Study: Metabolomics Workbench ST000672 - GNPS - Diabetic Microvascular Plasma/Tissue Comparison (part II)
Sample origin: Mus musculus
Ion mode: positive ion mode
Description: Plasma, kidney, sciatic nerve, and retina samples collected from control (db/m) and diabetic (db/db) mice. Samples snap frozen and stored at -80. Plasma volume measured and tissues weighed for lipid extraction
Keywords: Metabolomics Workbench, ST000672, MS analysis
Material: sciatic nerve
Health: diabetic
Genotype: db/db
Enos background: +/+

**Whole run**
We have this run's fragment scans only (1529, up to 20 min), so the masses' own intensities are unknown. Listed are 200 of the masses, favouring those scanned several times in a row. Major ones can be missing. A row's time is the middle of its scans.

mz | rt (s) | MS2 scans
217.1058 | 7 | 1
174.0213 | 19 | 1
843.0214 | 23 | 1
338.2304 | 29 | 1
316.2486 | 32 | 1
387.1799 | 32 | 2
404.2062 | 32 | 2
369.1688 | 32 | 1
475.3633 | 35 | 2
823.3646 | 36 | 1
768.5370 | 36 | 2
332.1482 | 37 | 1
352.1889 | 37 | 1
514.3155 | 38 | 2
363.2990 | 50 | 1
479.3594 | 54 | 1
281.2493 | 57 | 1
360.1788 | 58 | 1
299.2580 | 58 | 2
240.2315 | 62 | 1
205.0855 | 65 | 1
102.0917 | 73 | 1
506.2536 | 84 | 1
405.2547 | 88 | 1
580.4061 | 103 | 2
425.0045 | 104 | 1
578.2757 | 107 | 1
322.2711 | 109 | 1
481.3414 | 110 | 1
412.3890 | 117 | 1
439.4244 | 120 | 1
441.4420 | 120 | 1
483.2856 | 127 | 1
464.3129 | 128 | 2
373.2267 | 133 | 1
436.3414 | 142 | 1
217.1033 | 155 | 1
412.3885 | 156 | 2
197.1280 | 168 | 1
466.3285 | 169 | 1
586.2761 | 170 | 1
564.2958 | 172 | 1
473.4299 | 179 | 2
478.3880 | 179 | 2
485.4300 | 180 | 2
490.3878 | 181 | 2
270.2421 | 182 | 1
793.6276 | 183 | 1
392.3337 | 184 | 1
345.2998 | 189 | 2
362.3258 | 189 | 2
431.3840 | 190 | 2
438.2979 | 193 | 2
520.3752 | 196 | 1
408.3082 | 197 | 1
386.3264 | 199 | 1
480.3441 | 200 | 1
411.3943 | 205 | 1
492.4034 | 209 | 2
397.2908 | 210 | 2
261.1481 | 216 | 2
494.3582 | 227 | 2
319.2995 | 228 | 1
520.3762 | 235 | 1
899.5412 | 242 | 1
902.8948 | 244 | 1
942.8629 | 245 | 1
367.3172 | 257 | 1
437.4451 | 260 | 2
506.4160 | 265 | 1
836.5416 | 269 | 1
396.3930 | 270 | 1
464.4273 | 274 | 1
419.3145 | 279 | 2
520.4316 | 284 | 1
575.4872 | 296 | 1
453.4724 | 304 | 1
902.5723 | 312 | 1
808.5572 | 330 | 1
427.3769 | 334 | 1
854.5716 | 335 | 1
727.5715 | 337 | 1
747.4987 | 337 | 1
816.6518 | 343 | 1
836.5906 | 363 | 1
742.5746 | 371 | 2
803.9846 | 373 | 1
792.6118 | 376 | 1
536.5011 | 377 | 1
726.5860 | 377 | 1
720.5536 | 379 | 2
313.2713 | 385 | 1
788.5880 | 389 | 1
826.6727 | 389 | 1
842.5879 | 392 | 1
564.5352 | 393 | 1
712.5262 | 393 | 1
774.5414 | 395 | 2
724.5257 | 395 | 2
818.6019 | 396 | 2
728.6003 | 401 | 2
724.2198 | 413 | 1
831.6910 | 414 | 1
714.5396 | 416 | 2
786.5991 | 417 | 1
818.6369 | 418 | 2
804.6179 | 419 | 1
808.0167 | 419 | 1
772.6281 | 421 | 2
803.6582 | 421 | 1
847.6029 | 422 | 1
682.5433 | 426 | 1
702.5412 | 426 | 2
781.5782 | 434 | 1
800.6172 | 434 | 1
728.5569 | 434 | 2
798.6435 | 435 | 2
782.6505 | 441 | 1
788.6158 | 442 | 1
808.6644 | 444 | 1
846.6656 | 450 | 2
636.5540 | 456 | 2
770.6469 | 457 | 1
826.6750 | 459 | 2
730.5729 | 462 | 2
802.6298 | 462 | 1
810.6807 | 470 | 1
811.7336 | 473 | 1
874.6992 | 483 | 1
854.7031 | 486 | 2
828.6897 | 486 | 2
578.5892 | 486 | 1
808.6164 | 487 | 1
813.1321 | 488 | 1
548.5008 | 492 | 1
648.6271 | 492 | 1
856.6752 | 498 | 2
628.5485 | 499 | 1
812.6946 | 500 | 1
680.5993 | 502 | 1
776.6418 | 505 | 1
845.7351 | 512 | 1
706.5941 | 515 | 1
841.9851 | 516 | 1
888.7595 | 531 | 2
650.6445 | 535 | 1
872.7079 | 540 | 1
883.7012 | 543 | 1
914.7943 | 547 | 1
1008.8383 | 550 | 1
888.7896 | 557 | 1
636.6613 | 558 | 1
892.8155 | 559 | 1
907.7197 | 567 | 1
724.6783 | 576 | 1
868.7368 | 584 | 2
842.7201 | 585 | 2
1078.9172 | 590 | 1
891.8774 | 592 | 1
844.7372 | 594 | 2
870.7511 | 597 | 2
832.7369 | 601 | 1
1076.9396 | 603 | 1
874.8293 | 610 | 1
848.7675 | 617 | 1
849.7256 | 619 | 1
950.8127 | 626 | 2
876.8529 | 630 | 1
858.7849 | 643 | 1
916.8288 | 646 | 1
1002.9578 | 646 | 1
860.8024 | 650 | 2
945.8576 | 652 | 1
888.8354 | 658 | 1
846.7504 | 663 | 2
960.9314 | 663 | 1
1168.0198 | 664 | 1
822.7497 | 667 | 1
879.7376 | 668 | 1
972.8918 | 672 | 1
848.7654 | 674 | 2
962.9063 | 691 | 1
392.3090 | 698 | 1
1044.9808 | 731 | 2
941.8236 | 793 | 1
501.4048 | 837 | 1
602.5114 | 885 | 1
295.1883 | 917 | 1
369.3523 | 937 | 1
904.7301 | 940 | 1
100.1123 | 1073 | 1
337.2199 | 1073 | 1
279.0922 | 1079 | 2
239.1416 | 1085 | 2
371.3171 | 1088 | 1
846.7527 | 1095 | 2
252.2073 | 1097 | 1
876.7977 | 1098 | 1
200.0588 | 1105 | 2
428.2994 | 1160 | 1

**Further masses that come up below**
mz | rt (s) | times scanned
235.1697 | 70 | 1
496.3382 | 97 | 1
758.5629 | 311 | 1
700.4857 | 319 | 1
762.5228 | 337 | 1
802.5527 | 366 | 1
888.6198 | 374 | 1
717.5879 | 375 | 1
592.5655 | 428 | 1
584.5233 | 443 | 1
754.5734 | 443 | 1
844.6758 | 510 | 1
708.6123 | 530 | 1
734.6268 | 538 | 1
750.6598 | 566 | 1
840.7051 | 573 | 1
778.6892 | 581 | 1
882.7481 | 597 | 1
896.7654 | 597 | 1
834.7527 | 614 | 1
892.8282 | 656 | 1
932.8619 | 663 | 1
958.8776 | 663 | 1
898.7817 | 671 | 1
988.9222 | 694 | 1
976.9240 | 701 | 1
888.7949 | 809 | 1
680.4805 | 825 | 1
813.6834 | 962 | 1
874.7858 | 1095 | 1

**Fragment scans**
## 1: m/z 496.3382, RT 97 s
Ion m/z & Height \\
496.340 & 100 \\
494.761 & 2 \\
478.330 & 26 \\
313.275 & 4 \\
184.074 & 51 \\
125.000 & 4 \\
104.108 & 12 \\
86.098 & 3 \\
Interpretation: lysophosphatidylcholine; LPC 16:0; C24H50NO7P; [M+H]+. The spectrum gives chain length, not branching or attachment site.
Fragment ions:
- 496.340: C24H51NO7P+ precursor
- 478.330: C24H49NO6P+ (H2O lost)
- 313.275: C19H37O3+
- 184.074: C5H15NO4P+
- 125.000: C2H6O4P+
- 104.108: C5H14NO+

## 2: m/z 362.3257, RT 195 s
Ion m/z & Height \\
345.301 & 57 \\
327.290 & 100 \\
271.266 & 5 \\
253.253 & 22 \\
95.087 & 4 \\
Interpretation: Likely the lipid MG 17:0 (C20H40O4, [M+NH4]+).
Fragment ions:
- 345.301: C20H41O4+ (NH3 lost)
- 327.290: C20H39O3+ (H2O + NH3 lost)
- 253.253: C17H33O+

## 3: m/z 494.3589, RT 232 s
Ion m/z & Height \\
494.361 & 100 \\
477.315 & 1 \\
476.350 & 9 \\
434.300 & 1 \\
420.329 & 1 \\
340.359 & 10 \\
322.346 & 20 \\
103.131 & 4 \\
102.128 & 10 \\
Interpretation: Likely the lipid LPE O-20:1 (C25H52NO6P, [M+H]+).
Fragment ions:
- 494.361: C25H53NO6P+ precursor
- 476.350: C25H51NO5P+ (H2O lost)
- 340.359: C22H46NO+
- 322.346: C22H44N+
- 102.128: C6H16N+

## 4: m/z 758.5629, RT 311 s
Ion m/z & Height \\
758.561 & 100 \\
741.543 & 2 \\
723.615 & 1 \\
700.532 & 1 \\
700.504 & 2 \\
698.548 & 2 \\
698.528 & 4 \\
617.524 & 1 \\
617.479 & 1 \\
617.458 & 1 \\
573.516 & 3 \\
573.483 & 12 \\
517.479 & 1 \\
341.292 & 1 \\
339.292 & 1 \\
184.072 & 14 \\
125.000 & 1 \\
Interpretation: [M+H]+ of PC 34:2, C42H80NO8P (rule-based lipid annotation). Only the total of carbons and double bonds is known.
Fragment ions:
- 741.543: C42H78O8P+ (NH3 lost)
- 700.504: C39H73O8P+•
- 698.548: C40H77NO6P+ (C2H4O2 lost)
- 698.528: C40H75O7P+•
- 617.458: C34H66O7P+
- 339.292: C21H39O3+
- 125.000: C2H6O4P+

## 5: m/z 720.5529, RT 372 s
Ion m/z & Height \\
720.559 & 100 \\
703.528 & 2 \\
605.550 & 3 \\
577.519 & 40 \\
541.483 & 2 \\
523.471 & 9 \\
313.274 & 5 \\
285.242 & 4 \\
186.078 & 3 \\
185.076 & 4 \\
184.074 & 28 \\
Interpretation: PC 31:0, C39H78NO8P, [M+H]+; phosphatidylcholine by its class-specific fragments.
Fragment ions:
- 720.559: C39H79NO8P+ precursor
- 703.528: C39H76O8P+ (NH3 lost)
- 577.519: C37H69O4+
- 541.483: C33H65O5+
- 523.471: C33H63O4+
- 313.274: C19H37O3+
- 285.242: C17H33O3+
- 184.074: C5H15NO4P+

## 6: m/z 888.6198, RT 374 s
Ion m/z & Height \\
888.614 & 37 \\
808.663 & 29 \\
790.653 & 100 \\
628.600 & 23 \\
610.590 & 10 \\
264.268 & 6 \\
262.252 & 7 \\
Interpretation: A weak lead: SHexCer 42:3;O2, C48H89NO11S, [M+H]+.
Fragment ions:
- 808.663: C48H90NO8+ (SO3 lost)
- 790.653: C48H88NO7+ (H2O4S lost)
- 264.268: C18H34N+

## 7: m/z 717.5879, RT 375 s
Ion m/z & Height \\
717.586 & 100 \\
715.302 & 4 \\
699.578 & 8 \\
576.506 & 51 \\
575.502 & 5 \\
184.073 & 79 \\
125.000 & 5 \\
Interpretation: SM 35:1;O2, C40H81N2O6P, [M+H]+; sphingomyelin by its class-specific fragments. Sum composition; the individual chains are not resolved.
Fragment ions:
- 717.586: C40H82N2O6P+ precursor
- 699.578: C40H80N2O5P+ (H2O lost)
- 184.073: C5H15NO4P+
- 125.000: C2H6O4P+

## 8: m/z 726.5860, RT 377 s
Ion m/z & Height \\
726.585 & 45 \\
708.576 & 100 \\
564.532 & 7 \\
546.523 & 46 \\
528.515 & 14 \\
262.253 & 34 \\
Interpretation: A weak lead: HexCer 36:2;O2, C42H79NO8, [M+H]+.
Fragment ions:
- 726.585: C42H80NO8+ precursor
- 708.576: C42H78NO7+ (H2O lost)
- 546.523: C36H68NO2+
- 528.515: C36H66NO+
- 262.253: C18H32N+

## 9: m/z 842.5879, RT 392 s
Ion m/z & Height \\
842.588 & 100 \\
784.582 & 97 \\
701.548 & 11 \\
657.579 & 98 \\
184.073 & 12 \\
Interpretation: [M+H]+ of PS 40:3, C46H84NO10P (rule-based lipid annotation). Only the total of carbons and double bonds is known.
Fragment ions:
- 842.588: C46H85NO10P+ precursor
- 784.582: C44H83NO8P+ (C2H2O2 lost)
- 701.548: C40H78O7P+

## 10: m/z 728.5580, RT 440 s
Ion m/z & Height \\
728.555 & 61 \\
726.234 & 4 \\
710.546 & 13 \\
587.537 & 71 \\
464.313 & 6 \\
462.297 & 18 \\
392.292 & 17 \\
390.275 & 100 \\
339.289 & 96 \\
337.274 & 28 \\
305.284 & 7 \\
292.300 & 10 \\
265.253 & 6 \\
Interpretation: Tentative: PE O-36:3 (C41H78NO7P, [M+H]+).
Fragment ions:
- 728.555: C41H79NO7P+ precursor
- 462.297: C23H45NO6P+
- 390.275: C20H41NO4P+
- 339.289: C21H39O3+
- 305.284: C21H37O+
- 292.300: C20H38N+
- 265.253: C18H33O+

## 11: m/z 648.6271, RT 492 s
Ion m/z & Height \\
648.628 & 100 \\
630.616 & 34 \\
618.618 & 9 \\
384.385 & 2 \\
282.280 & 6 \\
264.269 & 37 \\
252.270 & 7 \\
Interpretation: Cer 18:1;O2/24:1, C42H81NO3, [M+H]+; ceramide by its class-specific fragments.
Fragment ions:
- 648.628: C42H82NO3+ precursor
- 630.616: C42H80NO2+ (H2O lost)
- 618.618: C41H80NO2+ (CH2O lost)
- 384.385: C24H50NO2+
- 282.280: C18H36NO+
- 264.269: C18H34N+
- 252.270: C17H34N+

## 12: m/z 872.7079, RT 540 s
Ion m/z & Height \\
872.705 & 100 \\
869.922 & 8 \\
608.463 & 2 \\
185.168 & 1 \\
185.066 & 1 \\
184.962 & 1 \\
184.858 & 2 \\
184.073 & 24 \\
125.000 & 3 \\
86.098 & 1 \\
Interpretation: phosphatidylcholine; PC 42:1; C50H98NO8P; [M+H]+.
Fragment ions:
- 872.705: C50H99NO8P+ precursor
- 608.463: C32H67NO7P+
- 184.073: C5H15NO4P+
- 125.000: C2H6O4P+

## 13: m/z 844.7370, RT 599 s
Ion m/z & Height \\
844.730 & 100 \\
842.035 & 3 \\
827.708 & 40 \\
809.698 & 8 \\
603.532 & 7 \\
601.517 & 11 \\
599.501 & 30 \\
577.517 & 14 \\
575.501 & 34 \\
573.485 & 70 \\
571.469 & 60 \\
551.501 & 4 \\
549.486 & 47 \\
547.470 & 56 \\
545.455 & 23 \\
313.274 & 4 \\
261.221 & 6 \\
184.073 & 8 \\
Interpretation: Lipid: TG 50:4 (C53H94O6, [M+NH4]+).
Fragment ions:
- 603.532: C39H71O4+
- 601.517: C39H69O4+
- 599.501: C39H67O4+
- 577.517: C37H69O4+
- 571.469: C37H63O4+
- 551.501: C35H67O4+
- 549.486: C35H65O4+
- 547.470: C35H63O4+
- 545.455: C35H61O4+
- 313.274: C19H37O3+
- 261.221: C18H29O+

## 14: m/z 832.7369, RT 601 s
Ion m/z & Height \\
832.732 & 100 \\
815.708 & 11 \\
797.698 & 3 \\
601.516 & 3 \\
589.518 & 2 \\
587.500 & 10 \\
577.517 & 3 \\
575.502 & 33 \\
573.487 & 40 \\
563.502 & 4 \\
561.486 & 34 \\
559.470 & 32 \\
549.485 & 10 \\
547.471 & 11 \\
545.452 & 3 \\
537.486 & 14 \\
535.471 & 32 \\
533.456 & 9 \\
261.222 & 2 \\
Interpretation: Level 3: TG 49:3 | C52H94O6 | [M+NH4]+. Only the total of carbons and double bonds is known.
Fragment ions:
- 832.732: C52H98NO6+ precursor
- 797.698: C52H93O5+ (H2O + NH3 lost)
- 589.518: C38H69O4+
- 577.517: C37H69O4+
- 575.502: C37H67O4+
- 573.487: C37H65O4+
- 563.502: C36H67O4+
- 561.486: C36H65O4+
- 559.470: C36H63O4+
- 549.485: C35H65O4+
- 547.471: C35H63O4+
- 537.486: C34H65O4+
- 535.471: C34H63O4+
- 533.456: C34H61O4+
- 261.222: C18H29O+

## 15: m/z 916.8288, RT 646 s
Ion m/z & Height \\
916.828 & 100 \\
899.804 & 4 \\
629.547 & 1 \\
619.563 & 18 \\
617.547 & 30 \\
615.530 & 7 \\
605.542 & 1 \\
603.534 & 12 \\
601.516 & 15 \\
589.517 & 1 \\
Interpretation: Level 3: TG 55:3 | C58H106O6 | [M+NH4]+.
Fragment ions:
- 916.828: C58H110NO6+ precursor
- 899.804: C58H107O6+ (NH3 lost)
- 629.547: C41H73O4+
- 603.534: C39H71O4+
- 589.517: C38H69O4+

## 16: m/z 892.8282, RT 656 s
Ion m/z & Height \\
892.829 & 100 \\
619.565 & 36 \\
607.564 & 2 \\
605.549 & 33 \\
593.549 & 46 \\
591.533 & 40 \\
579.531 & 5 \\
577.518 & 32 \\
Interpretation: Level 3: TG 53:1 | C56H106O6 | [M+NH4]+.
Fragment ions:
- 892.829: C56H110NO6+ precursor
- 619.565: C40H75O4+
- 607.564: C39H75O4+
- 605.549: C39H73O4+
- 593.549: C38H73O4+
- 591.533: C38H71O4+
- 577.518: C37H69O4+

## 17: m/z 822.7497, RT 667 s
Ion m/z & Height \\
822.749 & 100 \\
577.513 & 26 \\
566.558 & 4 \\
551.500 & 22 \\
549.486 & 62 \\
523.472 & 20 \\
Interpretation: Lipid: TG 48:1 (C51H96O6, [M+NH4]+). Sum composition; the individual chains are not resolved.
Fragment ions:
- 822.749: C51H100NO6+ precursor
- 549.486: C35H65O4+
- 523.472: C33H63O4+

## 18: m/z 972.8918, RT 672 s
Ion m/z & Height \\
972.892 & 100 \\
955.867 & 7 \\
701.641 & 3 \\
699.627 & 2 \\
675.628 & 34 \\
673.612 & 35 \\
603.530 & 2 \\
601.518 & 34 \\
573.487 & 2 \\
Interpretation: [M+NH4]+ of TG 59:3, C62H114O6 (rule-based lipid annotation). Sum composition; the individual chains are not resolved.
Fragment ions:
- 972.892: C62H118NO6+ precursor
- 955.867: C62H115O6+ (NH3 lost)
- 701.641: C46H85O4+
- 699.627: C46H83O4+
- 675.628: C44H83O4+
- 673.612: C44H81O4+
- 601.518: C39H69O4+
- 573.487: C37H65O4+

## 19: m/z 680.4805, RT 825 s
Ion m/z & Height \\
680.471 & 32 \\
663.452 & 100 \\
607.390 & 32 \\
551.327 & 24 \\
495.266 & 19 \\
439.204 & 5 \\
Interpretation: [M+NH4]+ of C42H63O4P; probably Tris(2,4-di-tert-butylphenyl)phosphate, CC(C)(C)c1ccc(OP(=O)(Oc2ccc(C(C)(C)C)cc2C(C)(C)C)Oc2ccc(C(C)(C)C)cc2C(C)(C)C)c(C(C)(C)C)c1 or a near isomer.
Fragment ions:
- 663.452: C42H64O4P+ (NH3 lost)
- 607.390: C38H56O4P+ (C4H11N lost)
- 551.327: C34H48O4P+
- 495.266: C30H40O4P+
- 439.204: C26H32O4P+
Structure candidates for C42H63O4P [M+NH4]+, most likely first:
- Tris(2,4-di-tert-butylphenyl)phosphate, CC(C)(C)c1ccc(OP(=O)(Oc2ccc(C(C)(C)C)cc2C(C)(C)C)Oc2ccc(C(C)(C)C)cc2C(C)(C)C)c(C(C)(C)C)c1, p=0.36
- tris(3,5-ditert-butylphenyl) phosphate, CC(C)(C)c1cc(OP(=O)(Oc2cc(C(C)(C)C)cc(C(C)(C)C)c2)Oc2cc(C(C)(C)C)cc(C(C)(C)C)c2)cc(C(C)(C)C)c1, p=0.04
- none of these, p=0.60

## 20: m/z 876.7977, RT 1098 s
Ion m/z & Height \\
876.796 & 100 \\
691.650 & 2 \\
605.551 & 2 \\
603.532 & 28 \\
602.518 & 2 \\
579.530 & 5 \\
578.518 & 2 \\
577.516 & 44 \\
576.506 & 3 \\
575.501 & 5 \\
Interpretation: Level 3: TG 52:2 | C55H102O6 | [M+NH4]+. Sum composition; the individual chains are not resolved.
Fragment ions:
- 876.796: C55H106NO6+ precursor
- 605.551: C39H73O4+
- 575.501: C37H67O4+

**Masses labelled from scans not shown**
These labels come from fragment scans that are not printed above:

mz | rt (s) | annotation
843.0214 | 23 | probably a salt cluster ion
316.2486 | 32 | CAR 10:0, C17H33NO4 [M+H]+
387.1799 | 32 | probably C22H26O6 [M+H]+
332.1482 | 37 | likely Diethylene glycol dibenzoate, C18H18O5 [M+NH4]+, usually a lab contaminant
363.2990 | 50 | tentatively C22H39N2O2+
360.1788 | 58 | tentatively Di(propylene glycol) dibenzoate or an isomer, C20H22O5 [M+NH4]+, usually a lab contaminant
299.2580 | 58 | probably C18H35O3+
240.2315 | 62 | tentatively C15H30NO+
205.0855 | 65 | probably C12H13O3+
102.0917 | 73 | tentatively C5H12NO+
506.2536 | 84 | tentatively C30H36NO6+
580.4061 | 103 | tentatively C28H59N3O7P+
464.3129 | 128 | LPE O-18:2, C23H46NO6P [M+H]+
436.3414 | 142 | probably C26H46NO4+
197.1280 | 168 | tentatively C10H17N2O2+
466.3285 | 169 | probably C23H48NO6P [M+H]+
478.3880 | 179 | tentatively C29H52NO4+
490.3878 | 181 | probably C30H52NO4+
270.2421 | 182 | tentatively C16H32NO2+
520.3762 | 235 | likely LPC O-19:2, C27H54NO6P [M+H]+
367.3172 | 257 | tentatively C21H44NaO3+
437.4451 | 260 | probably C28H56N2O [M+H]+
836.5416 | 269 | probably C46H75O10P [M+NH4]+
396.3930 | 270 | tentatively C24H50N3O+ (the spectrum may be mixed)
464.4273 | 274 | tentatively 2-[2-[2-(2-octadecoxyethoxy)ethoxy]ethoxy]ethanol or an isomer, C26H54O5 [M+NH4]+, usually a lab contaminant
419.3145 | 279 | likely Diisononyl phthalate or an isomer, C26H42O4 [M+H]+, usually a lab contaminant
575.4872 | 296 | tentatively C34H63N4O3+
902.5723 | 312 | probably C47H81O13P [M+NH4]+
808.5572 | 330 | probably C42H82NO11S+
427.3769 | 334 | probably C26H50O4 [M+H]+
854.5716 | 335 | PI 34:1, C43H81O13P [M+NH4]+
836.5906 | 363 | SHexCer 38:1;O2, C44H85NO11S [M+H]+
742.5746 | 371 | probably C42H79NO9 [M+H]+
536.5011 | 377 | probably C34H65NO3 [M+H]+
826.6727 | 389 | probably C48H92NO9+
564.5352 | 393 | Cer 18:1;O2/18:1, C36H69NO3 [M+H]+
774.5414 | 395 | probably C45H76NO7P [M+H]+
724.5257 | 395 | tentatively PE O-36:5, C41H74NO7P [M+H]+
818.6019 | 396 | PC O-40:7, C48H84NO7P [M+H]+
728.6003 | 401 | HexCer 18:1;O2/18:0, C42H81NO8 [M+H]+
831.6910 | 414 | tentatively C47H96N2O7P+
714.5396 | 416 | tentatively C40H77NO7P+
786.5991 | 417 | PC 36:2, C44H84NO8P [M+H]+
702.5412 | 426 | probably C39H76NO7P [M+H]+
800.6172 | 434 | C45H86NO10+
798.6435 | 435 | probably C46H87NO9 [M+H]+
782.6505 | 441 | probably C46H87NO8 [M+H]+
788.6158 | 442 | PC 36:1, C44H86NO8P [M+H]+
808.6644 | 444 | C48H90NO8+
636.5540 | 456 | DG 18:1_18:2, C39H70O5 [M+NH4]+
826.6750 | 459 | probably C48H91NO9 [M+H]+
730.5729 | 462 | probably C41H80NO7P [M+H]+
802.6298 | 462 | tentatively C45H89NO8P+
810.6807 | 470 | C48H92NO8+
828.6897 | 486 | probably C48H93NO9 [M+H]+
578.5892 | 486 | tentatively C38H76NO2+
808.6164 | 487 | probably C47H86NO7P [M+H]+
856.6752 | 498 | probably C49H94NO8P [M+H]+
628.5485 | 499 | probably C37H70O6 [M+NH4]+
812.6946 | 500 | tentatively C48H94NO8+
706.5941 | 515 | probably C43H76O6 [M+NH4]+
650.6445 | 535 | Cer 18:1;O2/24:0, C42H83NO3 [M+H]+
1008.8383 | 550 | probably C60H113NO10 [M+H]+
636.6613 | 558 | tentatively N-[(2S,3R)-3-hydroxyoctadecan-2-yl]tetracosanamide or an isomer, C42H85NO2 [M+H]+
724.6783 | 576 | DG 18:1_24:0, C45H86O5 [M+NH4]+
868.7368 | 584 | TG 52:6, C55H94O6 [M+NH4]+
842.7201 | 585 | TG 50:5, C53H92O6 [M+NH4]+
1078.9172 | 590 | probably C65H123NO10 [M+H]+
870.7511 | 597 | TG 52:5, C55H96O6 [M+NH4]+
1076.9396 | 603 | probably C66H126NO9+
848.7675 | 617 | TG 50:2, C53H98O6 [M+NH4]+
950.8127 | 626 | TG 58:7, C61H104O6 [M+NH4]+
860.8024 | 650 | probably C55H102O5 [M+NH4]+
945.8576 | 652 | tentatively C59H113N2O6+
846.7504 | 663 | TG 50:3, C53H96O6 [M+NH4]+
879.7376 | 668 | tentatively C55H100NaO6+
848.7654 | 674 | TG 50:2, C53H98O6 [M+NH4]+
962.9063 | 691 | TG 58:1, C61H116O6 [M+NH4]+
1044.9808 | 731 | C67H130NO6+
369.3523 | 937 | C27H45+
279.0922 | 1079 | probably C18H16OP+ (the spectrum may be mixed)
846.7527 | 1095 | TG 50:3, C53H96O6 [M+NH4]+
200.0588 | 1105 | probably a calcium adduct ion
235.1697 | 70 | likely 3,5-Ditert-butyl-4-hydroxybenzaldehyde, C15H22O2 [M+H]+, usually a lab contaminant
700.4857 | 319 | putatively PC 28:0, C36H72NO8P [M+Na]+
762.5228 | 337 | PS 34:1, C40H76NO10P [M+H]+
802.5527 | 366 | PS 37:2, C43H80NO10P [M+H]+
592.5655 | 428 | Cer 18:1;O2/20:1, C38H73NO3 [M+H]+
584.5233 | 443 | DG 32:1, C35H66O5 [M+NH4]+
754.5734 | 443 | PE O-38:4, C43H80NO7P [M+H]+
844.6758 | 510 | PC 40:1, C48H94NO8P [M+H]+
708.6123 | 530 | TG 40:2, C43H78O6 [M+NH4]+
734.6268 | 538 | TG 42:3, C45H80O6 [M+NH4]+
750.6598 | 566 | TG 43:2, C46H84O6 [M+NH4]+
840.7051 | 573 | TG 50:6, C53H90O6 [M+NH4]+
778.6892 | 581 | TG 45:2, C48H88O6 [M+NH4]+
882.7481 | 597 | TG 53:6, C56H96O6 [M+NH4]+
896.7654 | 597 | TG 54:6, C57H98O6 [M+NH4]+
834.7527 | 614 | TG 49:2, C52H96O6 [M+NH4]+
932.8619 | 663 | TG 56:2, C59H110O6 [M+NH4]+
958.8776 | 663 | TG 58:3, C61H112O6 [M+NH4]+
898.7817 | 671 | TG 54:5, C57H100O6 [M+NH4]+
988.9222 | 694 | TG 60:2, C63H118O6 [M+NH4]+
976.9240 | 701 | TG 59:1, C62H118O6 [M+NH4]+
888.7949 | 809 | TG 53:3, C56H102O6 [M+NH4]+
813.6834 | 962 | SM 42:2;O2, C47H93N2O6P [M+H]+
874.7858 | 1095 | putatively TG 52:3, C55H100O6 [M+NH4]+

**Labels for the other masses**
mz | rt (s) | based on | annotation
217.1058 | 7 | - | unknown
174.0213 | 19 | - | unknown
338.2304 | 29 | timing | probably [M+Na]+ of the molecule that gives 316.2486 (CAR 10:0)
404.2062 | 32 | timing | probably [M+NH4]+ of the molecule that gives 387.1799 (C22H26O6)
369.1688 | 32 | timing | probably [M+H-H2O]+ of the molecule that gives 387.1799 (C22H26O6)
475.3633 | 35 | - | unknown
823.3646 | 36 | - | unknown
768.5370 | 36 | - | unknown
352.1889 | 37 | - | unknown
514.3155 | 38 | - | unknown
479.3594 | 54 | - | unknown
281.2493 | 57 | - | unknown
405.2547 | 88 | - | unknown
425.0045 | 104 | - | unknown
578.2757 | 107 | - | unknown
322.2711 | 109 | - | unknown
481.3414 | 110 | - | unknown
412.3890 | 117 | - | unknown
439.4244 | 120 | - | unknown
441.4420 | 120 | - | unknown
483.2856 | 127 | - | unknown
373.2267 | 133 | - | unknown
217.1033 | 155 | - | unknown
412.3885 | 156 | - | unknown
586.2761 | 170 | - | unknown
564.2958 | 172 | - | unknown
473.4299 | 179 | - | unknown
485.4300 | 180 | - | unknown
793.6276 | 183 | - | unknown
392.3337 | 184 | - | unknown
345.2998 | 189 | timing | probably [M+H]+ of the molecule that gives 362.3258 (likely MG 17:0)
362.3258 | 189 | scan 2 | likely MG 17:0, C20H40O4 [M+NH4]+
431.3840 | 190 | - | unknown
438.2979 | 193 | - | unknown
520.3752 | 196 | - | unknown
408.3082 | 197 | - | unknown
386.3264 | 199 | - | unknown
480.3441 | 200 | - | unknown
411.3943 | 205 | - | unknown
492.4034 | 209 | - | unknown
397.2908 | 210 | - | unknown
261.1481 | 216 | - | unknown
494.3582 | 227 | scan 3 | likely LPE O-20:1, C25H52NO6P [M+H]+
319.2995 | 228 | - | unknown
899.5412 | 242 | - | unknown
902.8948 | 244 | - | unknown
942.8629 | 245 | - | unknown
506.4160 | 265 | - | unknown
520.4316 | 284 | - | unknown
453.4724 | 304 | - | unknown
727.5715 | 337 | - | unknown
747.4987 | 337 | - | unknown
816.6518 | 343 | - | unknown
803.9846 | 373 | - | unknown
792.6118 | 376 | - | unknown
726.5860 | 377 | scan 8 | tentatively HexCer 36:2;O2, C42H79NO8 [M+H]+
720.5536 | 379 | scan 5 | PC 31:0, C39H78NO8P [M+H]+
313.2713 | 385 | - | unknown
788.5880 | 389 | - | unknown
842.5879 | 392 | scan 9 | PS 40:3, C46H84NO10P [M+H]+
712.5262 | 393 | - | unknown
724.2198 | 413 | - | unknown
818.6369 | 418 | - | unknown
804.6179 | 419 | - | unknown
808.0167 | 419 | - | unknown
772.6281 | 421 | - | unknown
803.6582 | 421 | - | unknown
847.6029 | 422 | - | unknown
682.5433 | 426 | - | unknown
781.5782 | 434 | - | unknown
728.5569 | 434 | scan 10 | tentatively PE O-36:3 or an isomer, C41H78NO7P [M+H]+
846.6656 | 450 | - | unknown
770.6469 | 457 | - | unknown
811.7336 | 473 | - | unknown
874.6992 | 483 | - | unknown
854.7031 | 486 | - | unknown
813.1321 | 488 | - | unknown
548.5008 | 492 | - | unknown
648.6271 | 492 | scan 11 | Cer 18:1;O2/24:1, C42H81NO3 [M+H]+
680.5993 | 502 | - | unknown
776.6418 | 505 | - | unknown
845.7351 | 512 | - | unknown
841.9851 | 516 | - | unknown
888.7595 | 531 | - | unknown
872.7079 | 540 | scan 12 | PC 42:1, C50H98NO8P [M+H]+
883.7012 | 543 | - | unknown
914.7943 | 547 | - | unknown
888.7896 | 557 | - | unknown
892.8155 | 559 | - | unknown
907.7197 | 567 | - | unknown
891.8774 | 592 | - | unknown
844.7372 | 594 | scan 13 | TG 50:4, C53H94O6 [M+NH4]+
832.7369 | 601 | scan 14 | TG 49:3, C52H94O6 [M+NH4]+
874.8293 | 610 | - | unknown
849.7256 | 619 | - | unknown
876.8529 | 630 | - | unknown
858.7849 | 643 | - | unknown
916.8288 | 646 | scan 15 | TG 55:3, C58H106O6 [M+NH4]+
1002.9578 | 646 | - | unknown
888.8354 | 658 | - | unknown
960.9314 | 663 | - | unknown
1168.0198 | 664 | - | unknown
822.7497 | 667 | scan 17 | TG 48:1, C51H96O6 [M+NH4]+
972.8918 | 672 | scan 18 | TG 59:3, C62H114O6 [M+NH4]+
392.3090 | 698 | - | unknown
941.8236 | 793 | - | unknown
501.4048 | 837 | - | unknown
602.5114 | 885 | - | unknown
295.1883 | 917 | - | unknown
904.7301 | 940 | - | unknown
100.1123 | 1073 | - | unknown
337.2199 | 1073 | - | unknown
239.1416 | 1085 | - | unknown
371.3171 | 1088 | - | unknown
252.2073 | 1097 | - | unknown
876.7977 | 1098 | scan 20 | TG 52:2, C55H102O6 [M+NH4]+
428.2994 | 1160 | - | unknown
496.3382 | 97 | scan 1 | LPC 16:0, C24H50NO7P [M+H]+
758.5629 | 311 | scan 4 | PC 34:2, C42H80NO8P [M+H]+
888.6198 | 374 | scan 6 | tentatively SHexCer 42:3;O2, C48H89NO11S [M+H]+
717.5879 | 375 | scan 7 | SM 35:1;O2, C40H81N2O6P [M+H]+
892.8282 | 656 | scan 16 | TG 53:1, C56H106O6 [M+NH4]+
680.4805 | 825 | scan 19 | likely Tris(2,4-di-tert-butylphenyl)phosphate or an isomer, C42H63O4P [M+NH4]+, usually a lab contaminant

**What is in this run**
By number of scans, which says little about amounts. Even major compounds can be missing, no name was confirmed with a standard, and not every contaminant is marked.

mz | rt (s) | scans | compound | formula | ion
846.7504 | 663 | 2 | TG 50:3 | C53H96O6 | [M+NH4]+
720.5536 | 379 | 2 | PC 31:0 | C39H78NO8P | [M+H]+
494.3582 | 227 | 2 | likely LPE O-20:1 | C25H52NO6P | [M+H]+
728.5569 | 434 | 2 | tentatively PE O-36:3 or an isomer | C41H78NO7P | [M+H]+
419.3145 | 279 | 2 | likely Diisononyl phthalate or an isomer, usually a lab contaminant | C26H42O4 | [M+H]+
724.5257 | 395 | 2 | tentatively PE O-36:5 | C41H74NO7P | [M+H]+
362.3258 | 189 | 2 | likely MG 17:0 | C20H40O4 | [M+NH4]+
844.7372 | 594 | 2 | TG 50:4 | C53H94O6 | [M+NH4]+
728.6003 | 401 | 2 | HexCer 18:1;O2/18:0 | C42H81NO8 | [M+H]+
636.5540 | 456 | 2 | DG 18:1_18:2 | C39H70O5 | [M+NH4]+
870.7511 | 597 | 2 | TG 52:5 | C55H96O6 | [M+NH4]+
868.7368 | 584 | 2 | TG 52:6 | C55H94O6 | [M+NH4]+
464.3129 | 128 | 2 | LPE O-18:2 | C23H46NO6P | [M+H]+
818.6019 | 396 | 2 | PC O-40:7 | C48H84NO7P | [M+H]+
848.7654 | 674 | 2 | TG 50:2 | C53H98O6 | [M+NH4]+
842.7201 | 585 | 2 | TG 50:5 | C53H92O6 | [M+NH4]+
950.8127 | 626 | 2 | TG 58:7 | C61H104O6 | [M+NH4]+
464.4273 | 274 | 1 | tentatively 2-[2-[2-(2-octadecoxyethoxy)ethoxy]ethoxy]ethanol or an isomer, usually a lab contaminant | C26H54O5 | [M+NH4]+
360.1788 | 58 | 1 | tentatively Di(propylene glycol) dibenzoate or an isomer, usually a lab contaminant | C20H22O5 | [M+NH4]+
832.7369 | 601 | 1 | TG 49:3 | C52H94O6 | [M+NH4]+
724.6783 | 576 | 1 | DG 18:1_24:0 | C45H86O5 | [M+NH4]+
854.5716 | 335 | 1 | PI 34:1 | C43H81O13P | [M+NH4]+
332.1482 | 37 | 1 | likely Diethylene glycol dibenzoate, usually a lab contaminant | C18H18O5 | [M+NH4]+
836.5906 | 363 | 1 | SHexCer 38:1;O2 | C44H85NO11S | [M+H]+
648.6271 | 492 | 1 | Cer 18:1;O2/24:1 | C42H81NO3 | [M+H]+
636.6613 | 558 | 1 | tentatively N-[(2S,3R)-3-hydroxyoctadecan-2-yl]tetracosanamide or an isomer | C42H85NO2 | [M+H]+
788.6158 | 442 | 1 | PC 36:1 | C44H86NO8P | [M+H]+
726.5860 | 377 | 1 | tentatively HexCer 36:2;O2 | C42H79NO8 | [M+H]+
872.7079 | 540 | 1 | PC 42:1 | C50H98NO8P | [M+H]+
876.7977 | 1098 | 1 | TG 52:2 | C55H102O6 | [M+NH4]+
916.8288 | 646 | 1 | TG 55:3 | C58H106O6 | [M+NH4]+
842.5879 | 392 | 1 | PS 40:3 | C46H84NO10P | [M+H]+
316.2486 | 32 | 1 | CAR 10:0 | C17H33NO4 | [M+H]+
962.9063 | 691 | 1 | TG 58:1 | C61H116O6 | [M+NH4]+
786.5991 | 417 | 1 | PC 36:2 | C44H84NO8P | [M+H]+
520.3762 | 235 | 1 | likely LPC O-19:2 | C27H54NO6P | [M+H]+
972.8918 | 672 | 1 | TG 59:3 | C62H114O6 | [M+NH4]+
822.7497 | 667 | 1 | TG 48:1 | C51H96O6 | [M+NH4]+
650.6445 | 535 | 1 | Cer 18:1;O2/24:0 | C42H83NO3 | [M+H]+
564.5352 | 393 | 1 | Cer 18:1;O2/18:1 | C36H69NO3 | [M+H]+
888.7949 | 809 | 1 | TG 53:3 | C56H102O6 | [M+NH4]+
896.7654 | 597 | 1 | TG 54:6 | C57H98O6 | [M+NH4]+
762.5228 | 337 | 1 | PS 34:1 | C40H76NO10P | [M+H]+
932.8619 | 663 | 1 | TG 56:2 | C59H110O6 | [M+NH4]+
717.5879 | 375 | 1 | SM 35:1;O2 | C40H81N2O6P | [M+H]+
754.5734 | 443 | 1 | PE O-38:4 | C43H80NO7P | [M+H]+
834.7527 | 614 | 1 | TG 49:2 | C52H96O6 | [M+NH4]+
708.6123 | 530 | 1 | TG 40:2 | C43H78O6 | [M+NH4]+
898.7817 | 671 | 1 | TG 54:5 | C57H100O6 | [M+NH4]+
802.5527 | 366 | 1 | PS 37:2 | C43H80NO10P | [M+H]+
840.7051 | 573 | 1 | TG 50:6 | C53H90O6 | [M+NH4]+
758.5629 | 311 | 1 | PC 34:2 | C42H80NO8P | [M+H]+
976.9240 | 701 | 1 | TG 59:1 | C62H118O6 | [M+NH4]+
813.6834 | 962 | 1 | SM 42:2;O2 | C47H93N2O6P | [M+H]+
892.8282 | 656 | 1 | TG 53:1 | C56H106O6 | [M+NH4]+
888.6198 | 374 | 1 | tentatively SHexCer 42:3;O2 | C48H89NO11S | [M+H]+
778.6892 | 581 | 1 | TG 45:2 | C48H88O6 | [M+NH4]+
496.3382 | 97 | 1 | LPC 16:0 | C24H50NO7P | [M+H]+
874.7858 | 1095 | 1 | putatively TG 52:3 | C55H100O6 | [M+NH4]+
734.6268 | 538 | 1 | TG 42:3 | C45H80O6 | [M+NH4]+
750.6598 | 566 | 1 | TG 43:2 | C46H84O6 | [M+NH4]+
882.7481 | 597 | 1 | TG 53:6 | C56H96O6 | [M+NH4]+
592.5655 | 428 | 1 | Cer 18:1;O2/20:1 | C38H73NO3 | [M+H]+
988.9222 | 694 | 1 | TG 60:2 | C63H118O6 | [M+NH4]+
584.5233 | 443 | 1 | DG 32:1 | C35H66O5 | [M+NH4]+
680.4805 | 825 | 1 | likely Tris(2,4-di-tert-butylphenyl)phosphate or an isomer, usually a lab contaminant | C42H63O4P | [M+NH4]+
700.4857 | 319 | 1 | putatively PC 28:0 | C36H72NO8P | [M+Na]+
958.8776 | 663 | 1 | TG 58:3 | C61H112O6 | [M+NH4]+
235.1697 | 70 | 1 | likely 3,5-Ditert-butyl-4-hydroxybenzaldehyde, usually a lab contaminant | C15H22O2 | [M+H]+
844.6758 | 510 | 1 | PC 40:1 | C48H94NO8P | [M+H]+